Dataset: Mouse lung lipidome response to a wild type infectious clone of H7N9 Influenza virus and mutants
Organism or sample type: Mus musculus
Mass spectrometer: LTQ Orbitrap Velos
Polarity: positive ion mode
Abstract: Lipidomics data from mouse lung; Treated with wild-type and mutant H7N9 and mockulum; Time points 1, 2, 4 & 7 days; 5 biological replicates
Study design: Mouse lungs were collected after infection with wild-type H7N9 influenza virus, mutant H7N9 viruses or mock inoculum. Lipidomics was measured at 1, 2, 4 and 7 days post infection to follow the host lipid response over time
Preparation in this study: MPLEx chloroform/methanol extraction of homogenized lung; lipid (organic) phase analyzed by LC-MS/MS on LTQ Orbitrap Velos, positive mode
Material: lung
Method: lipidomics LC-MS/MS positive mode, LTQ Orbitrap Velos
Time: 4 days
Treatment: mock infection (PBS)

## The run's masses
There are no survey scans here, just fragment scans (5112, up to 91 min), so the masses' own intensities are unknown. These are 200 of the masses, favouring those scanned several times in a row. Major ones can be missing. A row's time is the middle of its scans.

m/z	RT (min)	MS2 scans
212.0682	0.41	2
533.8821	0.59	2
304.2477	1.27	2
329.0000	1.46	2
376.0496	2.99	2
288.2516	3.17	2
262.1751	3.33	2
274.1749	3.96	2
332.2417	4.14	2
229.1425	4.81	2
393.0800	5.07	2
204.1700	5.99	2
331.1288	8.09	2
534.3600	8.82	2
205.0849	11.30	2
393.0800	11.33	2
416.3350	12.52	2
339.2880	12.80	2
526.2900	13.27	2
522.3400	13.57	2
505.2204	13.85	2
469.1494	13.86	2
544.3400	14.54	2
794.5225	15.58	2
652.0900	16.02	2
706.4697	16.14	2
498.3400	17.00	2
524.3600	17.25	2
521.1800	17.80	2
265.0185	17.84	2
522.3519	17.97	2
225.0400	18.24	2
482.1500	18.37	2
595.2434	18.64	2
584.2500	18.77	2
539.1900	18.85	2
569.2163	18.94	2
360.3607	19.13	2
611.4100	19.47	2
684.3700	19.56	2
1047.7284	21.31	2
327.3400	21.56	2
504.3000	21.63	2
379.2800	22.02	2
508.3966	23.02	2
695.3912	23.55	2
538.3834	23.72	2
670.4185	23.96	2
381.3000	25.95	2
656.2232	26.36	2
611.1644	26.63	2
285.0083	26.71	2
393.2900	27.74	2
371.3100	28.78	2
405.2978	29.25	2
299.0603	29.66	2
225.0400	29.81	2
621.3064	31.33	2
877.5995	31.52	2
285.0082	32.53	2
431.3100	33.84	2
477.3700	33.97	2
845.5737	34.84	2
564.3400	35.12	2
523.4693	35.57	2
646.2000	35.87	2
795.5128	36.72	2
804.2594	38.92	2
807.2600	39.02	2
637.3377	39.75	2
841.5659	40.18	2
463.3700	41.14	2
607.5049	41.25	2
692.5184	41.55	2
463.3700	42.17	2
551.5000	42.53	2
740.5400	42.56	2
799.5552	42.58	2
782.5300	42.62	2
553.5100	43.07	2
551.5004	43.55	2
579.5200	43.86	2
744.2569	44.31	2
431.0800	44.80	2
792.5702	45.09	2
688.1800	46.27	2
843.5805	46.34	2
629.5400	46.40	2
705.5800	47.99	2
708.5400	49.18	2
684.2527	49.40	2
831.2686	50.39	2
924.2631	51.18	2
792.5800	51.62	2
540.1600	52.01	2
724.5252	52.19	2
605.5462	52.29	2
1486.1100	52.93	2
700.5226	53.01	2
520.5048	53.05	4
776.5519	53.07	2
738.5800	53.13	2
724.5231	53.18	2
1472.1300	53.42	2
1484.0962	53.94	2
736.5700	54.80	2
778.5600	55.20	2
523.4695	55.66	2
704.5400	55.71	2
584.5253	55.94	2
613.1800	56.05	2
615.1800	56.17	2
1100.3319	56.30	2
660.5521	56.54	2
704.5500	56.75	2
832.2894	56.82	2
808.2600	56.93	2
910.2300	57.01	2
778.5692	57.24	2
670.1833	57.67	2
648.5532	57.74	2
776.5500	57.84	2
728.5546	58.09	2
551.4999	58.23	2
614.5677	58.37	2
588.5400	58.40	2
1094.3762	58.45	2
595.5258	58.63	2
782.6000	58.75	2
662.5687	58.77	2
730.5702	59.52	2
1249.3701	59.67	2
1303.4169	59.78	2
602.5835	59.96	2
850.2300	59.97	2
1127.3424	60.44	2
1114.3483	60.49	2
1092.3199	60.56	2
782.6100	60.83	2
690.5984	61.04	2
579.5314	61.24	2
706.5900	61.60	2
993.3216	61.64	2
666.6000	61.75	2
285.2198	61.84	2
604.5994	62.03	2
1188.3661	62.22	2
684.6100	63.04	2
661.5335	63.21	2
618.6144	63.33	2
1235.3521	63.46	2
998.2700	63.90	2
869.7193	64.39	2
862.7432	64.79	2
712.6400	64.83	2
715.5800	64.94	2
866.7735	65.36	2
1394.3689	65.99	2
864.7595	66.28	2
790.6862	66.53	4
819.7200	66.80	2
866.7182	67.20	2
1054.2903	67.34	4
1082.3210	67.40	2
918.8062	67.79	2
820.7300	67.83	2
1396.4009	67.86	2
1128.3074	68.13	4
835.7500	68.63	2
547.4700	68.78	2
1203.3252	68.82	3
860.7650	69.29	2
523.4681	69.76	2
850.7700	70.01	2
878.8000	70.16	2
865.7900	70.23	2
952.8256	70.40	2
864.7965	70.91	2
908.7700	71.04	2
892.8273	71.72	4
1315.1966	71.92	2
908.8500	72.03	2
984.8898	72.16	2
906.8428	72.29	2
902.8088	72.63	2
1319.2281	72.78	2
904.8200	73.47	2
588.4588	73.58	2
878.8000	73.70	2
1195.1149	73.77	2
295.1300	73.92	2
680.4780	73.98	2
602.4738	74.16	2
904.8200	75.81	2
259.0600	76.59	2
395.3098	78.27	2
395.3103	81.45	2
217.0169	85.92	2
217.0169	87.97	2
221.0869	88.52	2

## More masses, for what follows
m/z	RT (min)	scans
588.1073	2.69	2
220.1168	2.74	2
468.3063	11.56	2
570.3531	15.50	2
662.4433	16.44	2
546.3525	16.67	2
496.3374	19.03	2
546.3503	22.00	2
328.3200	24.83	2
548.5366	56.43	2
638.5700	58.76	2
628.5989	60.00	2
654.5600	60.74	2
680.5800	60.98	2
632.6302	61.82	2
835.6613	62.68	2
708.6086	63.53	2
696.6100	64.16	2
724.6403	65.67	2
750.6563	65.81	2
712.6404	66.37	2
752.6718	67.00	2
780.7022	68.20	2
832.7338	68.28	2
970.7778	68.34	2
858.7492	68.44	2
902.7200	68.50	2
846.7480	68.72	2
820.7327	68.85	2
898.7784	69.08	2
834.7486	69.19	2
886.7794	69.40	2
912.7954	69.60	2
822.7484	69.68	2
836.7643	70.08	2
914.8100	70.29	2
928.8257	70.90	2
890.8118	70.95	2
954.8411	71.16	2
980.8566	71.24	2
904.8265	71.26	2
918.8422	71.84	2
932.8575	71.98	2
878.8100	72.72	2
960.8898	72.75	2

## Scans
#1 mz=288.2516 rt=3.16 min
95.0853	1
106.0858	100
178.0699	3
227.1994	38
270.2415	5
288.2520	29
Likely Lauryl diethanolamide, CCCCCCCCCCCC(=O)N(CCO)CCO or a close isomer (C16H33NO3, [M+H]+). Likely class: Fatty Acyls.
Peak formulas, by exact mass: 288.2520 C16H34NO3+ (precursor); 270.2415 C16H32NO2+ (H2O lost); 227.1994 C14H27O2+ (C2H7NO lost); 106.0858 C4H12NO2+
Chance of each structure for C16H33NO3 [M+H]+: 0.43 Lauryl diethanolamide, CCCCCCCCCCCC(=O)N(CCO)CCO; 0.57 other

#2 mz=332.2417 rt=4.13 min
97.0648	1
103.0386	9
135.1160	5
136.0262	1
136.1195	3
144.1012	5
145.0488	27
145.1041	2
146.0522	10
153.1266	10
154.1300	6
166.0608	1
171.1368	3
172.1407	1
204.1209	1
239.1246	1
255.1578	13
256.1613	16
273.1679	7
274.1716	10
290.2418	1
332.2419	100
Tentatively the lipid CAR 10:0;O (C17H33NO5, [M+H]+).
Peak formulas, by exact mass: 332.2419 C17H34NO5+ (precursor); 273.1679 C14H25O5+ (C3H9N lost); 255.1578 C14H23O4+; 171.1368 C10H19O2+; 153.1266 C10H17O+; 145.0488 C6H9O4+; 144.1012 C7H14NO2+; 135.1160 C10H15+; 103.0386 C4H7O3+; 97.0648 C6H9O+

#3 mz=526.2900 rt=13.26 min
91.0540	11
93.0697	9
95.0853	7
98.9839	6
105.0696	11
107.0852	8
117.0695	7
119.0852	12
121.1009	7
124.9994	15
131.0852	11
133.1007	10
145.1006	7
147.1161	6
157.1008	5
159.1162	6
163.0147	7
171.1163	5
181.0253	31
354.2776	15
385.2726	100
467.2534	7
Level 3: LPE 22:6 | C27H44NO7P | [M+H]+.
Peak formulas, by exact mass: 467.2534 C25H40O6P+ (C2H5NO lost); 385.2726 C25H37O3+; 354.2776 C24H36NO+; 181.0253 C5H10O5P+; 171.1163 C13H15+; 163.0147 C5H8O4P+; 159.1162 C12H15+; 157.1008 C12H13+; 147.1161 C11H15+; 145.1006 C11H13+; 133.1007 C10H13+; 131.0852 C10H11+; 121.1009 C9H13+; 119.0852 C9H11+; 117.0695 C9H9+; 107.0852 C8H11+; 105.0696 C8H9+; 98.9839 H4O4P+; 95.0853 C7H11+; 93.0697 C7H9+; 91.0540 C7H7+

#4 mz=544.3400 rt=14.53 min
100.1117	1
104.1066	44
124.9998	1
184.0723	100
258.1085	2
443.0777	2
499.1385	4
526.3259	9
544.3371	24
Likely the lipid LPC 20:4 (C28H50NO7P, [M+H]+).
Peak formulas, by exact mass: 544.3371 C28H51NO7P+ (precursor); 526.3259 C28H49NO6P+ (H2O lost); 184.0723 C5H15NO4P+; 104.1066 C5H14NO+

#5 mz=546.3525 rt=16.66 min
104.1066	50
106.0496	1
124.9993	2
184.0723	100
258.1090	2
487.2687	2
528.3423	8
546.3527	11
Level 3: LPC 20:3 | C28H52NO7P | [M+H]+.
Peak formulas, by exact mass: 546.3527 C28H53NO7P+ (precursor); 528.3423 C28H51NO6P+ (H2O lost); 184.0723 C5H15NO4P+; 104.1066 C5H14NO+

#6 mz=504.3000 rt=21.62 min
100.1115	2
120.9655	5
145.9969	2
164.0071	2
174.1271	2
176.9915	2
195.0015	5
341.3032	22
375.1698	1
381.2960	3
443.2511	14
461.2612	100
[M+Na]+ of LPE 18:0, C23H48NO7P.
Peak formulas, by exact mass: 461.2612 C21H43NaO7P+ (C2H5N lost); 443.2511 C21H41NaO6P+ (C2H7NO lost); 341.3032 C21H41O3+; 195.0015 C3H9NaO6P+

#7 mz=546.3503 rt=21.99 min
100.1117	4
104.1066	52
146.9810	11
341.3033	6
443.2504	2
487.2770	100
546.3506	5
LPC 18:0, C26H54NO7P, [M+Na]+ (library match). The spectrum gives chain length, not branching or attachment site. (lysophosphatidylcholine).
Peak formulas, by exact mass: 546.3506 C26H54NNaO7P+ (precursor); 487.2770 C23H45NaO7P+ (C3H9N lost); 443.2504 C21H41NaO6P+; 341.3033 C21H41O3+; 146.9810 C2H5NaO4P+; 104.1066 C5H14NO+

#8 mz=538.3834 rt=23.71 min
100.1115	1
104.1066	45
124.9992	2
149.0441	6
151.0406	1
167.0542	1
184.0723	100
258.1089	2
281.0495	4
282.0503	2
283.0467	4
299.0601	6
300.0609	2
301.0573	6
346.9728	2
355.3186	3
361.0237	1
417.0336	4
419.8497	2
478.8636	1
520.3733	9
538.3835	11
Lipid: LPC 19:0 (C27H56NO7P, [M+H]+).
Peak formulas, by exact mass: 538.3835 C27H57NO7P+ (precursor); 520.3733 C27H55NO6P+ (H2O lost); 184.0723 C5H15NO4P+; 104.1066 C5H14NO+

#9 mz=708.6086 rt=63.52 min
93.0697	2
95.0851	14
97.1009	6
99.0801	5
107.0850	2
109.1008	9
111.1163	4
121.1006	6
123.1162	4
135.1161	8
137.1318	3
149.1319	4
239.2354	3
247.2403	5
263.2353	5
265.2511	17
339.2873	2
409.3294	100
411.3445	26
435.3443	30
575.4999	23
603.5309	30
triacylglycerol; TG 40:2; C43H78O6; [M+NH4]+.
Peak formulas, by exact mass: 603.5309 C39H71O4+; 575.4999 C37H67O4+; 435.3443 C27H47O4+; 411.3445 C25H47O4+; 409.3294 C25H45O4+; 265.2511 C18H33O+; 263.2353 C18H31O+; 247.2403 C18H31+; 149.1319 C11H17+; 135.1161 C10H15+; 121.1006 C9H13+; 109.1008 C8H13+; 99.0801 C6H11O+; 97.1009 C7H13+; 95.0851 C7H11+

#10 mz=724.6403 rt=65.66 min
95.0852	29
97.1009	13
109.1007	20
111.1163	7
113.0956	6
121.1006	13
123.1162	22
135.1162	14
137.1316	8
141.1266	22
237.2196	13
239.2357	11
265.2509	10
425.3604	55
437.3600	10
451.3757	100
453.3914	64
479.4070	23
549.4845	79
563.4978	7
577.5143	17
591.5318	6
Lipid: TG 41:1 (C44H82O6, [M+NH4]+). Sum composition; the individual chains are not resolved.
Peak formulas, by exact mass: 591.5318 C38H71O4+; 577.5143 C37H69O4+; 549.4845 C35H65O4+; 479.4070 C30H55O4+; 453.3914 C28H53O4+; 451.3757 C28H51O4+; 437.3600 C27H49O4+; 425.3604 C26H49O4+; 265.2509 C18H33O+; 239.2357 C16H31O+; 237.2196 C16H29O+; 141.1266 C9H17O+; 137.1316 C10H17+; 135.1162 C10H15+; 123.1162 C9H15+; 121.1006 C9H13+; 113.0956 C7H13O+; 111.1163 C8H15+; 109.1007 C8H13+; 97.1009 C7H13+; 95.0852 C7H11+

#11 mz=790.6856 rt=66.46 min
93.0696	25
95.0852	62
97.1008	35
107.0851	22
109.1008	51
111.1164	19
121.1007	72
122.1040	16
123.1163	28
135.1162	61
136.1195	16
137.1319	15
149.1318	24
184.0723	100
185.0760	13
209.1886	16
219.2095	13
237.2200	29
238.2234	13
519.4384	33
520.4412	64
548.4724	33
triacylglycerol; TG 46:3; C49H88O6; [M+NH4]+.
Peak formulas, by exact mass: 519.4384 C33H59O4+; 237.2200 C16H29O+; 219.2095 C16H27+; 209.1886 C14H25O+; 149.1318 C11H17+; 137.1319 C10H17+; 135.1162 C10H15+; 123.1163 C9H15+; 121.1007 C9H13+; 111.1164 C8H15+; 109.1008 C8H13+; 107.0851 C8H11+; 97.1008 C7H13+; 95.0852 C7H11+; 93.0696 C7H9+

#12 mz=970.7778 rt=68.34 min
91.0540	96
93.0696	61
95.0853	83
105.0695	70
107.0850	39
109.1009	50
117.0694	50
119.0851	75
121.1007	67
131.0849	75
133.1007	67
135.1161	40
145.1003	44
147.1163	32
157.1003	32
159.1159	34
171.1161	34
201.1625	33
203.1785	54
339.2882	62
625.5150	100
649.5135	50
Level 3: TG 60:11 | C63H100O6 | [M+NH4]+.
Peak formulas, by exact mass: 649.5135 C43H69O4+; 625.5150 C41H69O4+; 339.2882 C21H39O3+; 203.1785 C15H23+; 201.1625 C15H21+; 171.1161 C13H15+; 159.1159 C12H15+; 157.1003 C12H13+; 147.1163 C11H15+; 145.1003 C11H13+; 135.1161 C10H15+; 133.1007 C10H13+; 131.0849 C10H11+; 121.1007 C9H13+; 119.0851 C9H11+; 117.0694 C9H9+; 109.1009 C8H13+; 107.0850 C8H11+; 105.0695 C8H9+; 95.0853 C7H11+; 93.0696 C7H9+; 91.0540 C7H7+

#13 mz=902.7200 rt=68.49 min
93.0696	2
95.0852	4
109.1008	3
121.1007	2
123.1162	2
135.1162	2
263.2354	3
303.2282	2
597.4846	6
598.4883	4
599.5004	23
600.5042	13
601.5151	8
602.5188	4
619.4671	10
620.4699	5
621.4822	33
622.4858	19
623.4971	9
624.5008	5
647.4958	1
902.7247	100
[M+NH4]+ of TG 55:10, C58H92O6 (rule-based lipid annotation).
Peak formulas, by exact mass: 902.7247 C58H96NO6+ (precursor); 621.4822 C41H65O4+; 619.4671 C41H63O4+; 601.5151 C39H69O4+; 599.5004 C39H67O4+; 597.4846 C39H65O4+; 263.2354 C18H31O+; 135.1162 C10H15+; 123.1162 C9H15+; 121.1007 C9H13+; 109.1008 C8H13+; 95.0852 C7H11+; 93.0696 C7H9+

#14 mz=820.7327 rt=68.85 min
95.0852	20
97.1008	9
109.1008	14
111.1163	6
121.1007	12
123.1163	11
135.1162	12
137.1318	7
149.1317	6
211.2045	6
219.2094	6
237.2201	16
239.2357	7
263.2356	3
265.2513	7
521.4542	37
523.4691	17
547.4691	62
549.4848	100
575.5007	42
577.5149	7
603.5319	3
Lipid: TG 48:2 (C51H94O6, [M+NH4]+).
Peak formulas, by exact mass: 577.5149 C37H69O4+; 575.5007 C37H67O4+; 549.4848 C35H65O4+; 547.4691 C35H63O4+; 523.4691 C33H63O4+; 521.4542 C33H61O4+; 265.2513 C18H33O+; 239.2357 C16H31O+; 237.2201 C16H29O+; 219.2094 C16H27+; 211.2045 C14H27O+; 149.1317 C11H17+; 137.1318 C10H17+; 135.1162 C10H15+; 123.1163 C9H15+; 121.1007 C9H13+; 111.1163 C8H15+; 109.1008 C8H13+; 97.1008 C7H13+; 95.0852 C7H11+

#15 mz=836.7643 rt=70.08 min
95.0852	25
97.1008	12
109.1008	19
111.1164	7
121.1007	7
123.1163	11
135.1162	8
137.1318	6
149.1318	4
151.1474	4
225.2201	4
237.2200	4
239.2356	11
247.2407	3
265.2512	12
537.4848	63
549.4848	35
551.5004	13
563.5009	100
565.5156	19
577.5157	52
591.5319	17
Lipid: TG 49:1 (C52H98O6, [M+NH4]+). Sum composition; the individual chains are not resolved.
Peak formulas, by exact mass: 591.5319 C38H71O4+; 577.5157 C37H69O4+; 565.5156 C36H69O4+; 563.5009 C36H67O4+; 551.5004 C35H67O4+; 549.4848 C35H65O4+; 537.4848 C34H65O4+; 265.2512 C18H33O+; 239.2356 C16H31O+; 225.2201 C15H29O+; 137.1318 C10H17+; 135.1162 C10H15+; 123.1163 C9H15+; 121.1007 C9H13+; 111.1164 C8H15+; 109.1008 C8H13+; 97.1008 C7H13+; 95.0852 C7H11+

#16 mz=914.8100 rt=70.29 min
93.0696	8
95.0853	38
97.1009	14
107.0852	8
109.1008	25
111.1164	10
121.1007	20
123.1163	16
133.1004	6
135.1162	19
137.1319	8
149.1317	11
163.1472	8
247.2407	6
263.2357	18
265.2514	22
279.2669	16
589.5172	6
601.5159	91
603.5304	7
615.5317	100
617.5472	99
triacylglycerol; TG 55:4; C58H104O6; [M+NH4]+.
Peak formulas, by exact mass: 617.5472 C40H73O4+; 615.5317 C40H71O4+; 603.5304 C39H71O4+; 601.5159 C39H69O4+; 589.5172 C38H69O4+; 279.2669 C19H35O+; 265.2514 C18H33O+; 263.2357 C18H31O+; 247.2407 C18H31+; 163.1472 C12H19+; 149.1317 C11H17+; 137.1319 C10H17+; 135.1162 C10H15+; 133.1004 C10H13+; 123.1163 C9H15+; 121.1007 C9H13+; 111.1164 C8H15+; 109.1008 C8H13+; 107.0852 C8H11+; 97.1009 C7H13+; 95.0853 C7H11+; 93.0696 C7H9+

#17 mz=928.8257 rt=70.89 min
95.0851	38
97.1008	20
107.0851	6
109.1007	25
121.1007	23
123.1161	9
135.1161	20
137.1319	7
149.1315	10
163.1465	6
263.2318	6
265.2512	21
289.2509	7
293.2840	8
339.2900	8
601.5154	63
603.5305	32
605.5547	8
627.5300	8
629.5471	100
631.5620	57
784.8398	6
[M+NH4]+ of TG 56:4, C59H106O6 (rule-based lipid annotation).
Peak formulas, by exact mass: 631.5620 C41H75O4+; 629.5471 C41H73O4+; 627.5300 C41H71O4+; 603.5305 C39H71O4+; 601.5154 C39H69O4+; 293.2840 C20H37O+; 289.2509 C20H33O+; 265.2512 C18H33O+; 163.1465 C12H19+; 149.1315 C11H17+; 137.1319 C10H17+; 135.1161 C10H15+; 123.1161 C9H15+; 121.1007 C9H13+; 109.1007 C8H13+; 107.0851 C8H11+; 97.1008 C7H13+; 95.0851 C7H11+

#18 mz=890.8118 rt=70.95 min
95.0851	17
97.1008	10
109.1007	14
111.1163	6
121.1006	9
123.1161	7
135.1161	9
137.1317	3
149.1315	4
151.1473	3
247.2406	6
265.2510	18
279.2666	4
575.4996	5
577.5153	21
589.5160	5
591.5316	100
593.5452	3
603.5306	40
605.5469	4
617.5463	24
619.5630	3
triacylglycerol; TG 53:2; C56H104O6; [M+NH4]+.
Peak formulas, by exact mass: 617.5463 C40H73O4+; 603.5306 C39H71O4+; 591.5316 C38H71O4+; 589.5160 C38H69O4+; 577.5153 C37H69O4+; 575.4996 C37H67O4+; 265.2510 C18H33O+; 247.2406 C18H31+; 149.1315 C11H17+; 135.1161 C10H15+; 123.1161 C9H15+; 121.1006 C9H13+; 111.1163 C8H15+; 109.1007 C8H13+; 97.1008 C7H13+; 95.0851 C7H11+

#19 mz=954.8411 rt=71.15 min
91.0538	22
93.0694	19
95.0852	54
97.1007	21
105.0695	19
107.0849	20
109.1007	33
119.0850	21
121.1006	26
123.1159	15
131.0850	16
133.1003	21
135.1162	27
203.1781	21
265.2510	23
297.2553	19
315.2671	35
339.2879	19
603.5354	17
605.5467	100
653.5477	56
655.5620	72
Level 3: TG 58:5 | C61H108O6 | [M+NH4]+.
Peak formulas, by exact mass: 655.5620 C43H75O4+; 653.5477 C43H73O4+; 605.5467 C39H73O4+; 339.2879 C21H39O3+; 315.2671 C22H35O+; 297.2553 C22H33+; 265.2510 C18H33O+; 203.1781 C15H23+; 135.1162 C10H15+; 133.1003 C10H13+; 131.0850 C10H11+; 123.1159 C9H15+; 121.1006 C9H13+; 119.0850 C9H11+; 109.1007 C8H13+; 107.0849 C8H11+; 105.0695 C8H9+; 97.1007 C7H13+; 95.0852 C7H11+; 93.0694 C7H9+; 91.0538 C7H7+

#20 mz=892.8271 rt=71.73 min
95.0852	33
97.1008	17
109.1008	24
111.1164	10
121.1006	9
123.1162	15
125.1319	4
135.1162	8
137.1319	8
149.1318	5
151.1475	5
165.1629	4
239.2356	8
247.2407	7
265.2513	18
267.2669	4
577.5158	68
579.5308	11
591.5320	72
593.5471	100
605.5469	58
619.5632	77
triacylglycerol; TG 53:1; C56H106O6; [M+NH4]+.
Peak formulas, by exact mass: 619.5632 C40H75O4+; 605.5469 C39H73O4+; 593.5471 C38H73O4+; 591.5320 C38H71O4+; 579.5308 C37H71O4+; 577.5158 C37H69O4+; 267.2669 C18H35O+; 265.2513 C18H33O+; 247.2407 C18H31+; 239.2356 C16H31O+; 151.1475 C11H19+; 149.1318 C11H17+; 137.1319 C10H17+; 135.1162 C10H15+; 123.1162 C9H15+; 121.1006 C9H13+; 111.1164 C8H15+; 109.1008 C8H13+; 97.1008 C7H13+; 95.0852 C7H11+

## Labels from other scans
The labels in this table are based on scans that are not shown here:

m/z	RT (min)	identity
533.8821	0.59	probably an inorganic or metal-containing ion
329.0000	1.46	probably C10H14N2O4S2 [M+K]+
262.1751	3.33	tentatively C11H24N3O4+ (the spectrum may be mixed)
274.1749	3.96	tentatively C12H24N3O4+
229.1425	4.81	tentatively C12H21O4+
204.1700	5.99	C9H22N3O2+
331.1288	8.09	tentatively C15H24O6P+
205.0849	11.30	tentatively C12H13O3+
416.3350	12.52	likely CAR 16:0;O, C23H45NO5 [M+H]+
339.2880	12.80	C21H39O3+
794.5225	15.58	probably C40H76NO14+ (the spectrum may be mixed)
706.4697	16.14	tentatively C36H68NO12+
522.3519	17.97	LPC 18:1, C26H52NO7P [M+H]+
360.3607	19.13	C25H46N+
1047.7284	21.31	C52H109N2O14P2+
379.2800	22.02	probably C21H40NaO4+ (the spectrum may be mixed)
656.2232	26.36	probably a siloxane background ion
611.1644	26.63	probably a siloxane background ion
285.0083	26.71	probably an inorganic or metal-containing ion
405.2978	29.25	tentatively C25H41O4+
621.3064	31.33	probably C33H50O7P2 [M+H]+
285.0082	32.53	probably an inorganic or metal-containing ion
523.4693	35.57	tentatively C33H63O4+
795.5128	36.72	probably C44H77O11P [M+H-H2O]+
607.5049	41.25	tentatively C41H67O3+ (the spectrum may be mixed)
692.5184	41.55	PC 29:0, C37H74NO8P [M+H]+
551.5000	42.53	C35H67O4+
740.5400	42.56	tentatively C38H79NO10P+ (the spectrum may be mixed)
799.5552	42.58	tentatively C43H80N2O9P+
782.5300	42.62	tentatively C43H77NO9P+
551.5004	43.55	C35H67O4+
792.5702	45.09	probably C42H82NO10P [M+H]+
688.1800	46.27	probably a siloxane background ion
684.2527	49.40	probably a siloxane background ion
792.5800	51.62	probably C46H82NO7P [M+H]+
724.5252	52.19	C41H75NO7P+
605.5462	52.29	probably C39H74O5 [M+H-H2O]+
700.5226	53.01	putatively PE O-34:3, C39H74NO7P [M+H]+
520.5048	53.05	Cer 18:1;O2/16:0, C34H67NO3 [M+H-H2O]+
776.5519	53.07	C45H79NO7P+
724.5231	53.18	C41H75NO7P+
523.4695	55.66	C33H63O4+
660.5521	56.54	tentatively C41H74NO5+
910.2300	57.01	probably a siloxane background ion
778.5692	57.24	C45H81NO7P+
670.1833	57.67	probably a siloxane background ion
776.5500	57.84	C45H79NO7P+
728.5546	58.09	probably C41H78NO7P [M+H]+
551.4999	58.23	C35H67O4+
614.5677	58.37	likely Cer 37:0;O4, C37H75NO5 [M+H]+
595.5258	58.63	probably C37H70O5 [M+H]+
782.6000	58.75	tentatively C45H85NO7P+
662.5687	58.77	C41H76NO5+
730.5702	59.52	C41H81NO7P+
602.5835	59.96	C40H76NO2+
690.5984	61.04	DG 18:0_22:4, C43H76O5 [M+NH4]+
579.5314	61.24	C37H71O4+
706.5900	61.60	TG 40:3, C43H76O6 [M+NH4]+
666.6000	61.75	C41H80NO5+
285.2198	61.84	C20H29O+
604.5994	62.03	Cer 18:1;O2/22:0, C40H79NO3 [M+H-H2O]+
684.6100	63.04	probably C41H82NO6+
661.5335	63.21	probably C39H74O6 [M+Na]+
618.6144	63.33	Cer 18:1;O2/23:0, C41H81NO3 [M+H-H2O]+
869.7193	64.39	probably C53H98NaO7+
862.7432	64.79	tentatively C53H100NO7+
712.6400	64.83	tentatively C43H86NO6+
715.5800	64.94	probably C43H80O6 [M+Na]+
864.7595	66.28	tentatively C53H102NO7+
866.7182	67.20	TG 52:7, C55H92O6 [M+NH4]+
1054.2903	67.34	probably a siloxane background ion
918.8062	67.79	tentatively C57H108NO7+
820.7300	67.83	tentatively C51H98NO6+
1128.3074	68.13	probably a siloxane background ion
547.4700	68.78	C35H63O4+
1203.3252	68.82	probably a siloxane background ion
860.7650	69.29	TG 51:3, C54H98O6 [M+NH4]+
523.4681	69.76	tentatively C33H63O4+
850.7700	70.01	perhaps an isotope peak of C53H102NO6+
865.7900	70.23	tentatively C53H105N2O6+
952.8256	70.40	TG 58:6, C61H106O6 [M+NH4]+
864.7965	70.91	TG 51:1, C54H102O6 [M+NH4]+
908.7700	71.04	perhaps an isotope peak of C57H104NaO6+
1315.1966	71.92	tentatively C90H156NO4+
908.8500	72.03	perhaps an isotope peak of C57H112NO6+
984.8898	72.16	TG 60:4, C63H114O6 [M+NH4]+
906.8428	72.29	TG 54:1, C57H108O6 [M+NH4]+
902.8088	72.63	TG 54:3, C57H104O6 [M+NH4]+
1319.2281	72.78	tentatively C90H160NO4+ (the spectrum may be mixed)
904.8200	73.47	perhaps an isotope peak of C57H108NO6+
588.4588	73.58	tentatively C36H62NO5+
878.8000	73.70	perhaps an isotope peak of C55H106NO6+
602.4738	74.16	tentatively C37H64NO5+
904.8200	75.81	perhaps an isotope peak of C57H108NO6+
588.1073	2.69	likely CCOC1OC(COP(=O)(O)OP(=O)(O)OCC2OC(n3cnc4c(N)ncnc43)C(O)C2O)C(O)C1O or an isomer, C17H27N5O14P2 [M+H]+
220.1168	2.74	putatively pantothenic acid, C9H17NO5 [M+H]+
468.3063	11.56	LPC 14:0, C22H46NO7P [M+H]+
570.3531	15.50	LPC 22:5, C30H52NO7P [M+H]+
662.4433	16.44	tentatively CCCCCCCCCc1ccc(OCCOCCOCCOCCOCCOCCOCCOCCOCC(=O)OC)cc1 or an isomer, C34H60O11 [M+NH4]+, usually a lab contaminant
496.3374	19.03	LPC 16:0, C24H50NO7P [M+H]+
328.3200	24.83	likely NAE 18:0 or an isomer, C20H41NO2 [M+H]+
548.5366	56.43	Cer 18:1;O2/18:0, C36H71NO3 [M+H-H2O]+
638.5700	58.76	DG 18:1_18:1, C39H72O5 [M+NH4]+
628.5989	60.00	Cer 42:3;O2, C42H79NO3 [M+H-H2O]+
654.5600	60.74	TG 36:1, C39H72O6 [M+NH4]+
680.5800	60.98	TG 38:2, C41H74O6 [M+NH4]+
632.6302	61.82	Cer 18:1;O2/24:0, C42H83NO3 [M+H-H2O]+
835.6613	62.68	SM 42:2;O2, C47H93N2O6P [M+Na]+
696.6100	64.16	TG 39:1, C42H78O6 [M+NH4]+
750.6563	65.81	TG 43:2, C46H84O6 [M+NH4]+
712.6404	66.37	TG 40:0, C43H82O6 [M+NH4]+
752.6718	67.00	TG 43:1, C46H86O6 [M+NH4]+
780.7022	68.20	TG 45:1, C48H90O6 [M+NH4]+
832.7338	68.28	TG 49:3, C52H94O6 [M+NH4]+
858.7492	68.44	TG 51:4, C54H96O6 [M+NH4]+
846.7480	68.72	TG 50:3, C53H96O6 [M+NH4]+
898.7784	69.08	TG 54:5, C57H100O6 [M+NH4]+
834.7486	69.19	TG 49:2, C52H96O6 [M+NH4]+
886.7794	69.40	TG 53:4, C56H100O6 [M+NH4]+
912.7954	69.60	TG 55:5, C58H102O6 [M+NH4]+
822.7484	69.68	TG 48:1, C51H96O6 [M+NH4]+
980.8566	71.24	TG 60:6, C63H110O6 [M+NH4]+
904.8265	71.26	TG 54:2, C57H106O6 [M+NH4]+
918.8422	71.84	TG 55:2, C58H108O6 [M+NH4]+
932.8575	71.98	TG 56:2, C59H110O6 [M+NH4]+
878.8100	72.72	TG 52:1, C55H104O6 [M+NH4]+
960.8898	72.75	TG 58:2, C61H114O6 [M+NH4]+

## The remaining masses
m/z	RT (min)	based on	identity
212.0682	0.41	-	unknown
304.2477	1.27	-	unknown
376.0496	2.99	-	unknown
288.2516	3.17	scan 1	likely Lauryl diethanolamide or an isomer, C16H33NO3 [M+H]+, usually a lab contaminant
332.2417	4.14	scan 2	tentatively CAR 10:0;O, C17H33NO5 [M+H]+
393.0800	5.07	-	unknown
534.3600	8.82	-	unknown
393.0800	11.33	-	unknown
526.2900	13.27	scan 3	LPE 22:6, C27H44NO7P [M+H]+
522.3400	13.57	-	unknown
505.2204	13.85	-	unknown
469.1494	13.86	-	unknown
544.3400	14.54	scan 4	likely LPC 20:4, C28H50NO7P [M+H]+
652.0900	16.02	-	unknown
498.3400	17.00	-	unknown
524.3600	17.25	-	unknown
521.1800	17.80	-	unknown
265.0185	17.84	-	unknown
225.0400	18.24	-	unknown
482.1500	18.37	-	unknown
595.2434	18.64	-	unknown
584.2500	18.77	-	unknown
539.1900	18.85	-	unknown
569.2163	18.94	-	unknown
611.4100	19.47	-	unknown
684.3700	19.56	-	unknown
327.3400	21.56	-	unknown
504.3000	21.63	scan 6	LPE 18:0, C23H48NO7P [M+Na]+
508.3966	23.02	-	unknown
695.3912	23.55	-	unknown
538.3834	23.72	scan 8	LPC 19:0, C27H56NO7P [M+H]+
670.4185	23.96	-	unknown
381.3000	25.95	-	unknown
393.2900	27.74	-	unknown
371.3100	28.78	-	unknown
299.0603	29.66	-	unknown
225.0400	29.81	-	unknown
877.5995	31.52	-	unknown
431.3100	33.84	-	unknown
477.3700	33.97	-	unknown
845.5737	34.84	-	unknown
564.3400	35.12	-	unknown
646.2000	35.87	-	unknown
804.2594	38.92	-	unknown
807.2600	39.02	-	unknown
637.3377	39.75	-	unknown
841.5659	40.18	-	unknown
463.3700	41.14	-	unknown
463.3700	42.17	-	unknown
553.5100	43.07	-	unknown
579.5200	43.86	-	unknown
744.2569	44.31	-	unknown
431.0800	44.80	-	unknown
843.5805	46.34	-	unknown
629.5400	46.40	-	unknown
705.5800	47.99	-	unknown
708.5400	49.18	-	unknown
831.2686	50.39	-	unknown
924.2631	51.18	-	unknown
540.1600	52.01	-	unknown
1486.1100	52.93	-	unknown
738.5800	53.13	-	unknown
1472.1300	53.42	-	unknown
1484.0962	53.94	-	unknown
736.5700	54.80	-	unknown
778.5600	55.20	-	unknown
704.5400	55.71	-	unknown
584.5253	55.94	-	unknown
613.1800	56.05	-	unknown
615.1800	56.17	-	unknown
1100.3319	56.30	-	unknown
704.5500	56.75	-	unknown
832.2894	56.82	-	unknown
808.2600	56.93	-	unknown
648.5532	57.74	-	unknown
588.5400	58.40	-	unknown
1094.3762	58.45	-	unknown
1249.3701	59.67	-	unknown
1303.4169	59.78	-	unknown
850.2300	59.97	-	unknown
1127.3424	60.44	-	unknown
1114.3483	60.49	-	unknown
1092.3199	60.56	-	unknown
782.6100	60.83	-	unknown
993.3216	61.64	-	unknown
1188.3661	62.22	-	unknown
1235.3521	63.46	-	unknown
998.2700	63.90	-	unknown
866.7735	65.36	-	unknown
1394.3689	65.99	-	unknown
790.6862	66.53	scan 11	TG 46:3, C49H88O6 [M+NH4]+
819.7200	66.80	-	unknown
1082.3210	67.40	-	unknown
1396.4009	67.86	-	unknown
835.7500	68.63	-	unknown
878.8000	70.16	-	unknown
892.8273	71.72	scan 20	TG 53:1, C56H106O6 [M+NH4]+
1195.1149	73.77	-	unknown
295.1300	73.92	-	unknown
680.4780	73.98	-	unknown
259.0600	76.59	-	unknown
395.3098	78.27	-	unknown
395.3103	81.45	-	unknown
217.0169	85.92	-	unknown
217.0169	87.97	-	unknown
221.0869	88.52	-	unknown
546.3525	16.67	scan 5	LPC 20:3, C28H52NO7P [M+H]+
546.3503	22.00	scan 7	putatively LPC 18:0, C26H54NO7P [M+Na]+
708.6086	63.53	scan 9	TG 40:2, C43H78O6 [M+NH4]+
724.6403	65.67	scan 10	TG 41:1, C44H82O6 [M+NH4]+
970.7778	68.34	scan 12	TG 60:11, C63H100O6 [M+NH4]+
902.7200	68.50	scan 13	TG 55:10, C58H92O6 [M+NH4]+
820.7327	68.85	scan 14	TG 48:2, C51H94O6 [M+NH4]+
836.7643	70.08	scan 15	TG 49:1, C52H98O6 [M+NH4]+
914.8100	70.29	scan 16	TG 55:4, C58H104O6 [M+NH4]+
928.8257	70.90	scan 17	TG 56:4, C59H106O6 [M+NH4]+
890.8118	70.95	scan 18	TG 53:2, C56H104O6 [M+NH4]+
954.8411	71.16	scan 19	TG 58:5, C61H108O6 [M+NH4]+

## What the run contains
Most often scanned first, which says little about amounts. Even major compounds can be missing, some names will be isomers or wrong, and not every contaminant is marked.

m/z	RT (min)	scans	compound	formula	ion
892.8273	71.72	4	TG 53:1	C56H106O6	[M+NH4]+
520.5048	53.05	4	Cer 18:1;O2/16:0	C34H67NO3	[M+H-H2O]+
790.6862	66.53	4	TG 46:3	C49H88O6	[M+NH4]+
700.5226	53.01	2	putatively PE O-34:3	C39H74NO7P	[M+H]+
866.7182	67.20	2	TG 52:7	C55H92O6	[M+NH4]+
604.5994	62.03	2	Cer 18:1;O2/22:0	C40H79NO3	[M+H-H2O]+
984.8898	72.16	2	TG 60:4	C63H114O6	[M+NH4]+
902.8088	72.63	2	TG 54:3	C57H104O6	[M+NH4]+
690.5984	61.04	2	DG 18:0_22:4	C43H76O5	[M+NH4]+
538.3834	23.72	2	LPC 19:0	C27H56NO7P	[M+H]+
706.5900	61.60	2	TG 40:3	C43H76O6	[M+NH4]+
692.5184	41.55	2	PC 29:0	C37H74NO8P	[M+H]+
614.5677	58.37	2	likely Cer 37:0;O4	C37H75NO5	[M+H]+
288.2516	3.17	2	likely Lauryl diethanolamide or an isomer, usually a lab contaminant	C16H33NO3	[M+H]+
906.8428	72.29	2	TG 54:1	C57H108O6	[M+NH4]+
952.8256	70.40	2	TG 58:6	C61H106O6	[M+NH4]+
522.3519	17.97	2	LPC 18:1	C26H52NO7P	[M+H]+
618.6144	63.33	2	Cer 18:1;O2/23:0	C41H81NO3	[M+H-H2O]+
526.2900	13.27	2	LPE 22:6	C27H44NO7P	[M+H]+
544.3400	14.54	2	likely LPC 20:4	C28H50NO7P	[M+H]+
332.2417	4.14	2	tentatively CAR 10:0;O	C17H33NO5	[M+H]+
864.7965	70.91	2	TG 51:1	C54H102O6	[M+NH4]+
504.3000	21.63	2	LPE 18:0	C23H48NO7P	[M+Na]+
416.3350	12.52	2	likely CAR 16:0;O	C23H45NO5	[M+H]+
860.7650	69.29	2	TG 51:3	C54H98O6	[M+NH4]+
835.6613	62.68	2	SM 42:2;O2	C47H93N2O6P	[M+Na]+
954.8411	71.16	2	TG 58:5	C61H108O6	[M+NH4]+
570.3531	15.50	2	LPC 22:5	C30H52NO7P	[M+H]+
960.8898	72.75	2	TG 58:2	C61H114O6	[M+NH4]+
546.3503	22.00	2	putatively LPC 18:0	C26H54NO7P	[M+Na]+
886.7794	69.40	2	TG 53:4	C56H100O6	[M+NH4]+
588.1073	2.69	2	likely CCOC1OC(COP(=O)(O)OP(=O)(O)OCC2OC(n3cnc4c(N)ncnc43)C(O)C2O)C(O)C1O or an isomer	C17H27N5O14P2	[M+H]+
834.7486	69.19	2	TG 49:2	C52H96O6	[M+NH4]+
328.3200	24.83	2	likely NAE 18:0 or an isomer	C20H41NO2	[M+H]+
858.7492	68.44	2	TG 51:4	C54H96O6	[M+NH4]+
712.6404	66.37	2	TG 40:0	C43H82O6	[M+NH4]+
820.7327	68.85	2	TG 48:2	C51H94O6	[M+NH4]+
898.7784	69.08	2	TG 54:5	C57H100O6	[M+NH4]+
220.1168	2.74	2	putatively pantothenic acid	C9H17NO5	[M+H]+
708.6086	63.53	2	TG 40:2	C43H78O6	[M+NH4]+
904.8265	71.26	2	TG 54:2	C57H106O6	[M+NH4]+
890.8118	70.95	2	TG 53:2	C56H104O6	[M+NH4]+
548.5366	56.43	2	Cer 18:1;O2/18:0	C36H71NO3	[M+H-H2O]+
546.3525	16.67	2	LPC 20:3	C28H52NO7P	[M+H]+
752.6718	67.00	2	TG 43:1	C46H86O6	[M+NH4]+
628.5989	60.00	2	Cer 42:3;O2	C42H79NO3	[M+H-H2O]+
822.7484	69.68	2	TG 48:1	C51H96O6	[M+NH4]+
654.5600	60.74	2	TG 36:1	C39H72O6	[M+NH4]+
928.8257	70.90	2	TG 56:4	C59H106O6	[M+NH4]+
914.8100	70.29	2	TG 55:4	C58H104O6	[M+NH4]+
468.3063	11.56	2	LPC 14:0	C22H46NO7P	[M+H]+
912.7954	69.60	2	TG 55:5	C58H102O6	[M+NH4]+
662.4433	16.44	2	tentatively CCCCCCCCCc1ccc(OCCOCCOCCOCCOCCOCCOCCOCCOCC(=O)OC)cc1 or an isomer, usually a lab contaminant	C34H60O11	[M+NH4]+
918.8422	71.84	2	TG 55:2	C58H108O6	[M+NH4]+
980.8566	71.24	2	TG 60:6	C63H110O6	[M+NH4]+
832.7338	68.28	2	TG 49:3	C52H94O6	[M+NH4]+
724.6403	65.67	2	TG 41:1	C44H82O6	[M+NH4]+
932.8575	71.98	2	TG 56:2	C59H110O6	[M+NH4]+
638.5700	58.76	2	DG 18:1_18:1	C39H72O5	[M+NH4]+
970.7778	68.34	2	TG 60:11	C63H100O6	[M+NH4]+
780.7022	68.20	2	TG 45:1	C48H90O6	[M+NH4]+
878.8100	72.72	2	TG 52:1	C55H104O6	[M+NH4]+
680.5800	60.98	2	TG 38:2	C41H74O6	[M+NH4]+
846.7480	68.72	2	TG 50:3	C53H96O6	[M+NH4]+
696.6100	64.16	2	TG 39:1	C42H78O6	[M+NH4]+
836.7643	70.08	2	TG 49:1	C52H98O6	[M+NH4]+
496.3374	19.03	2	LPC 16:0	C24H50NO7P	[M+H]+
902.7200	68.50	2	TG 55:10	C58H92O6	[M+NH4]+
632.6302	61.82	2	Cer 18:1;O2/24:0	C42H83NO3	[M+H-H2O]+
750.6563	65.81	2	TG 43:2	C46H84O6	[M+NH4]+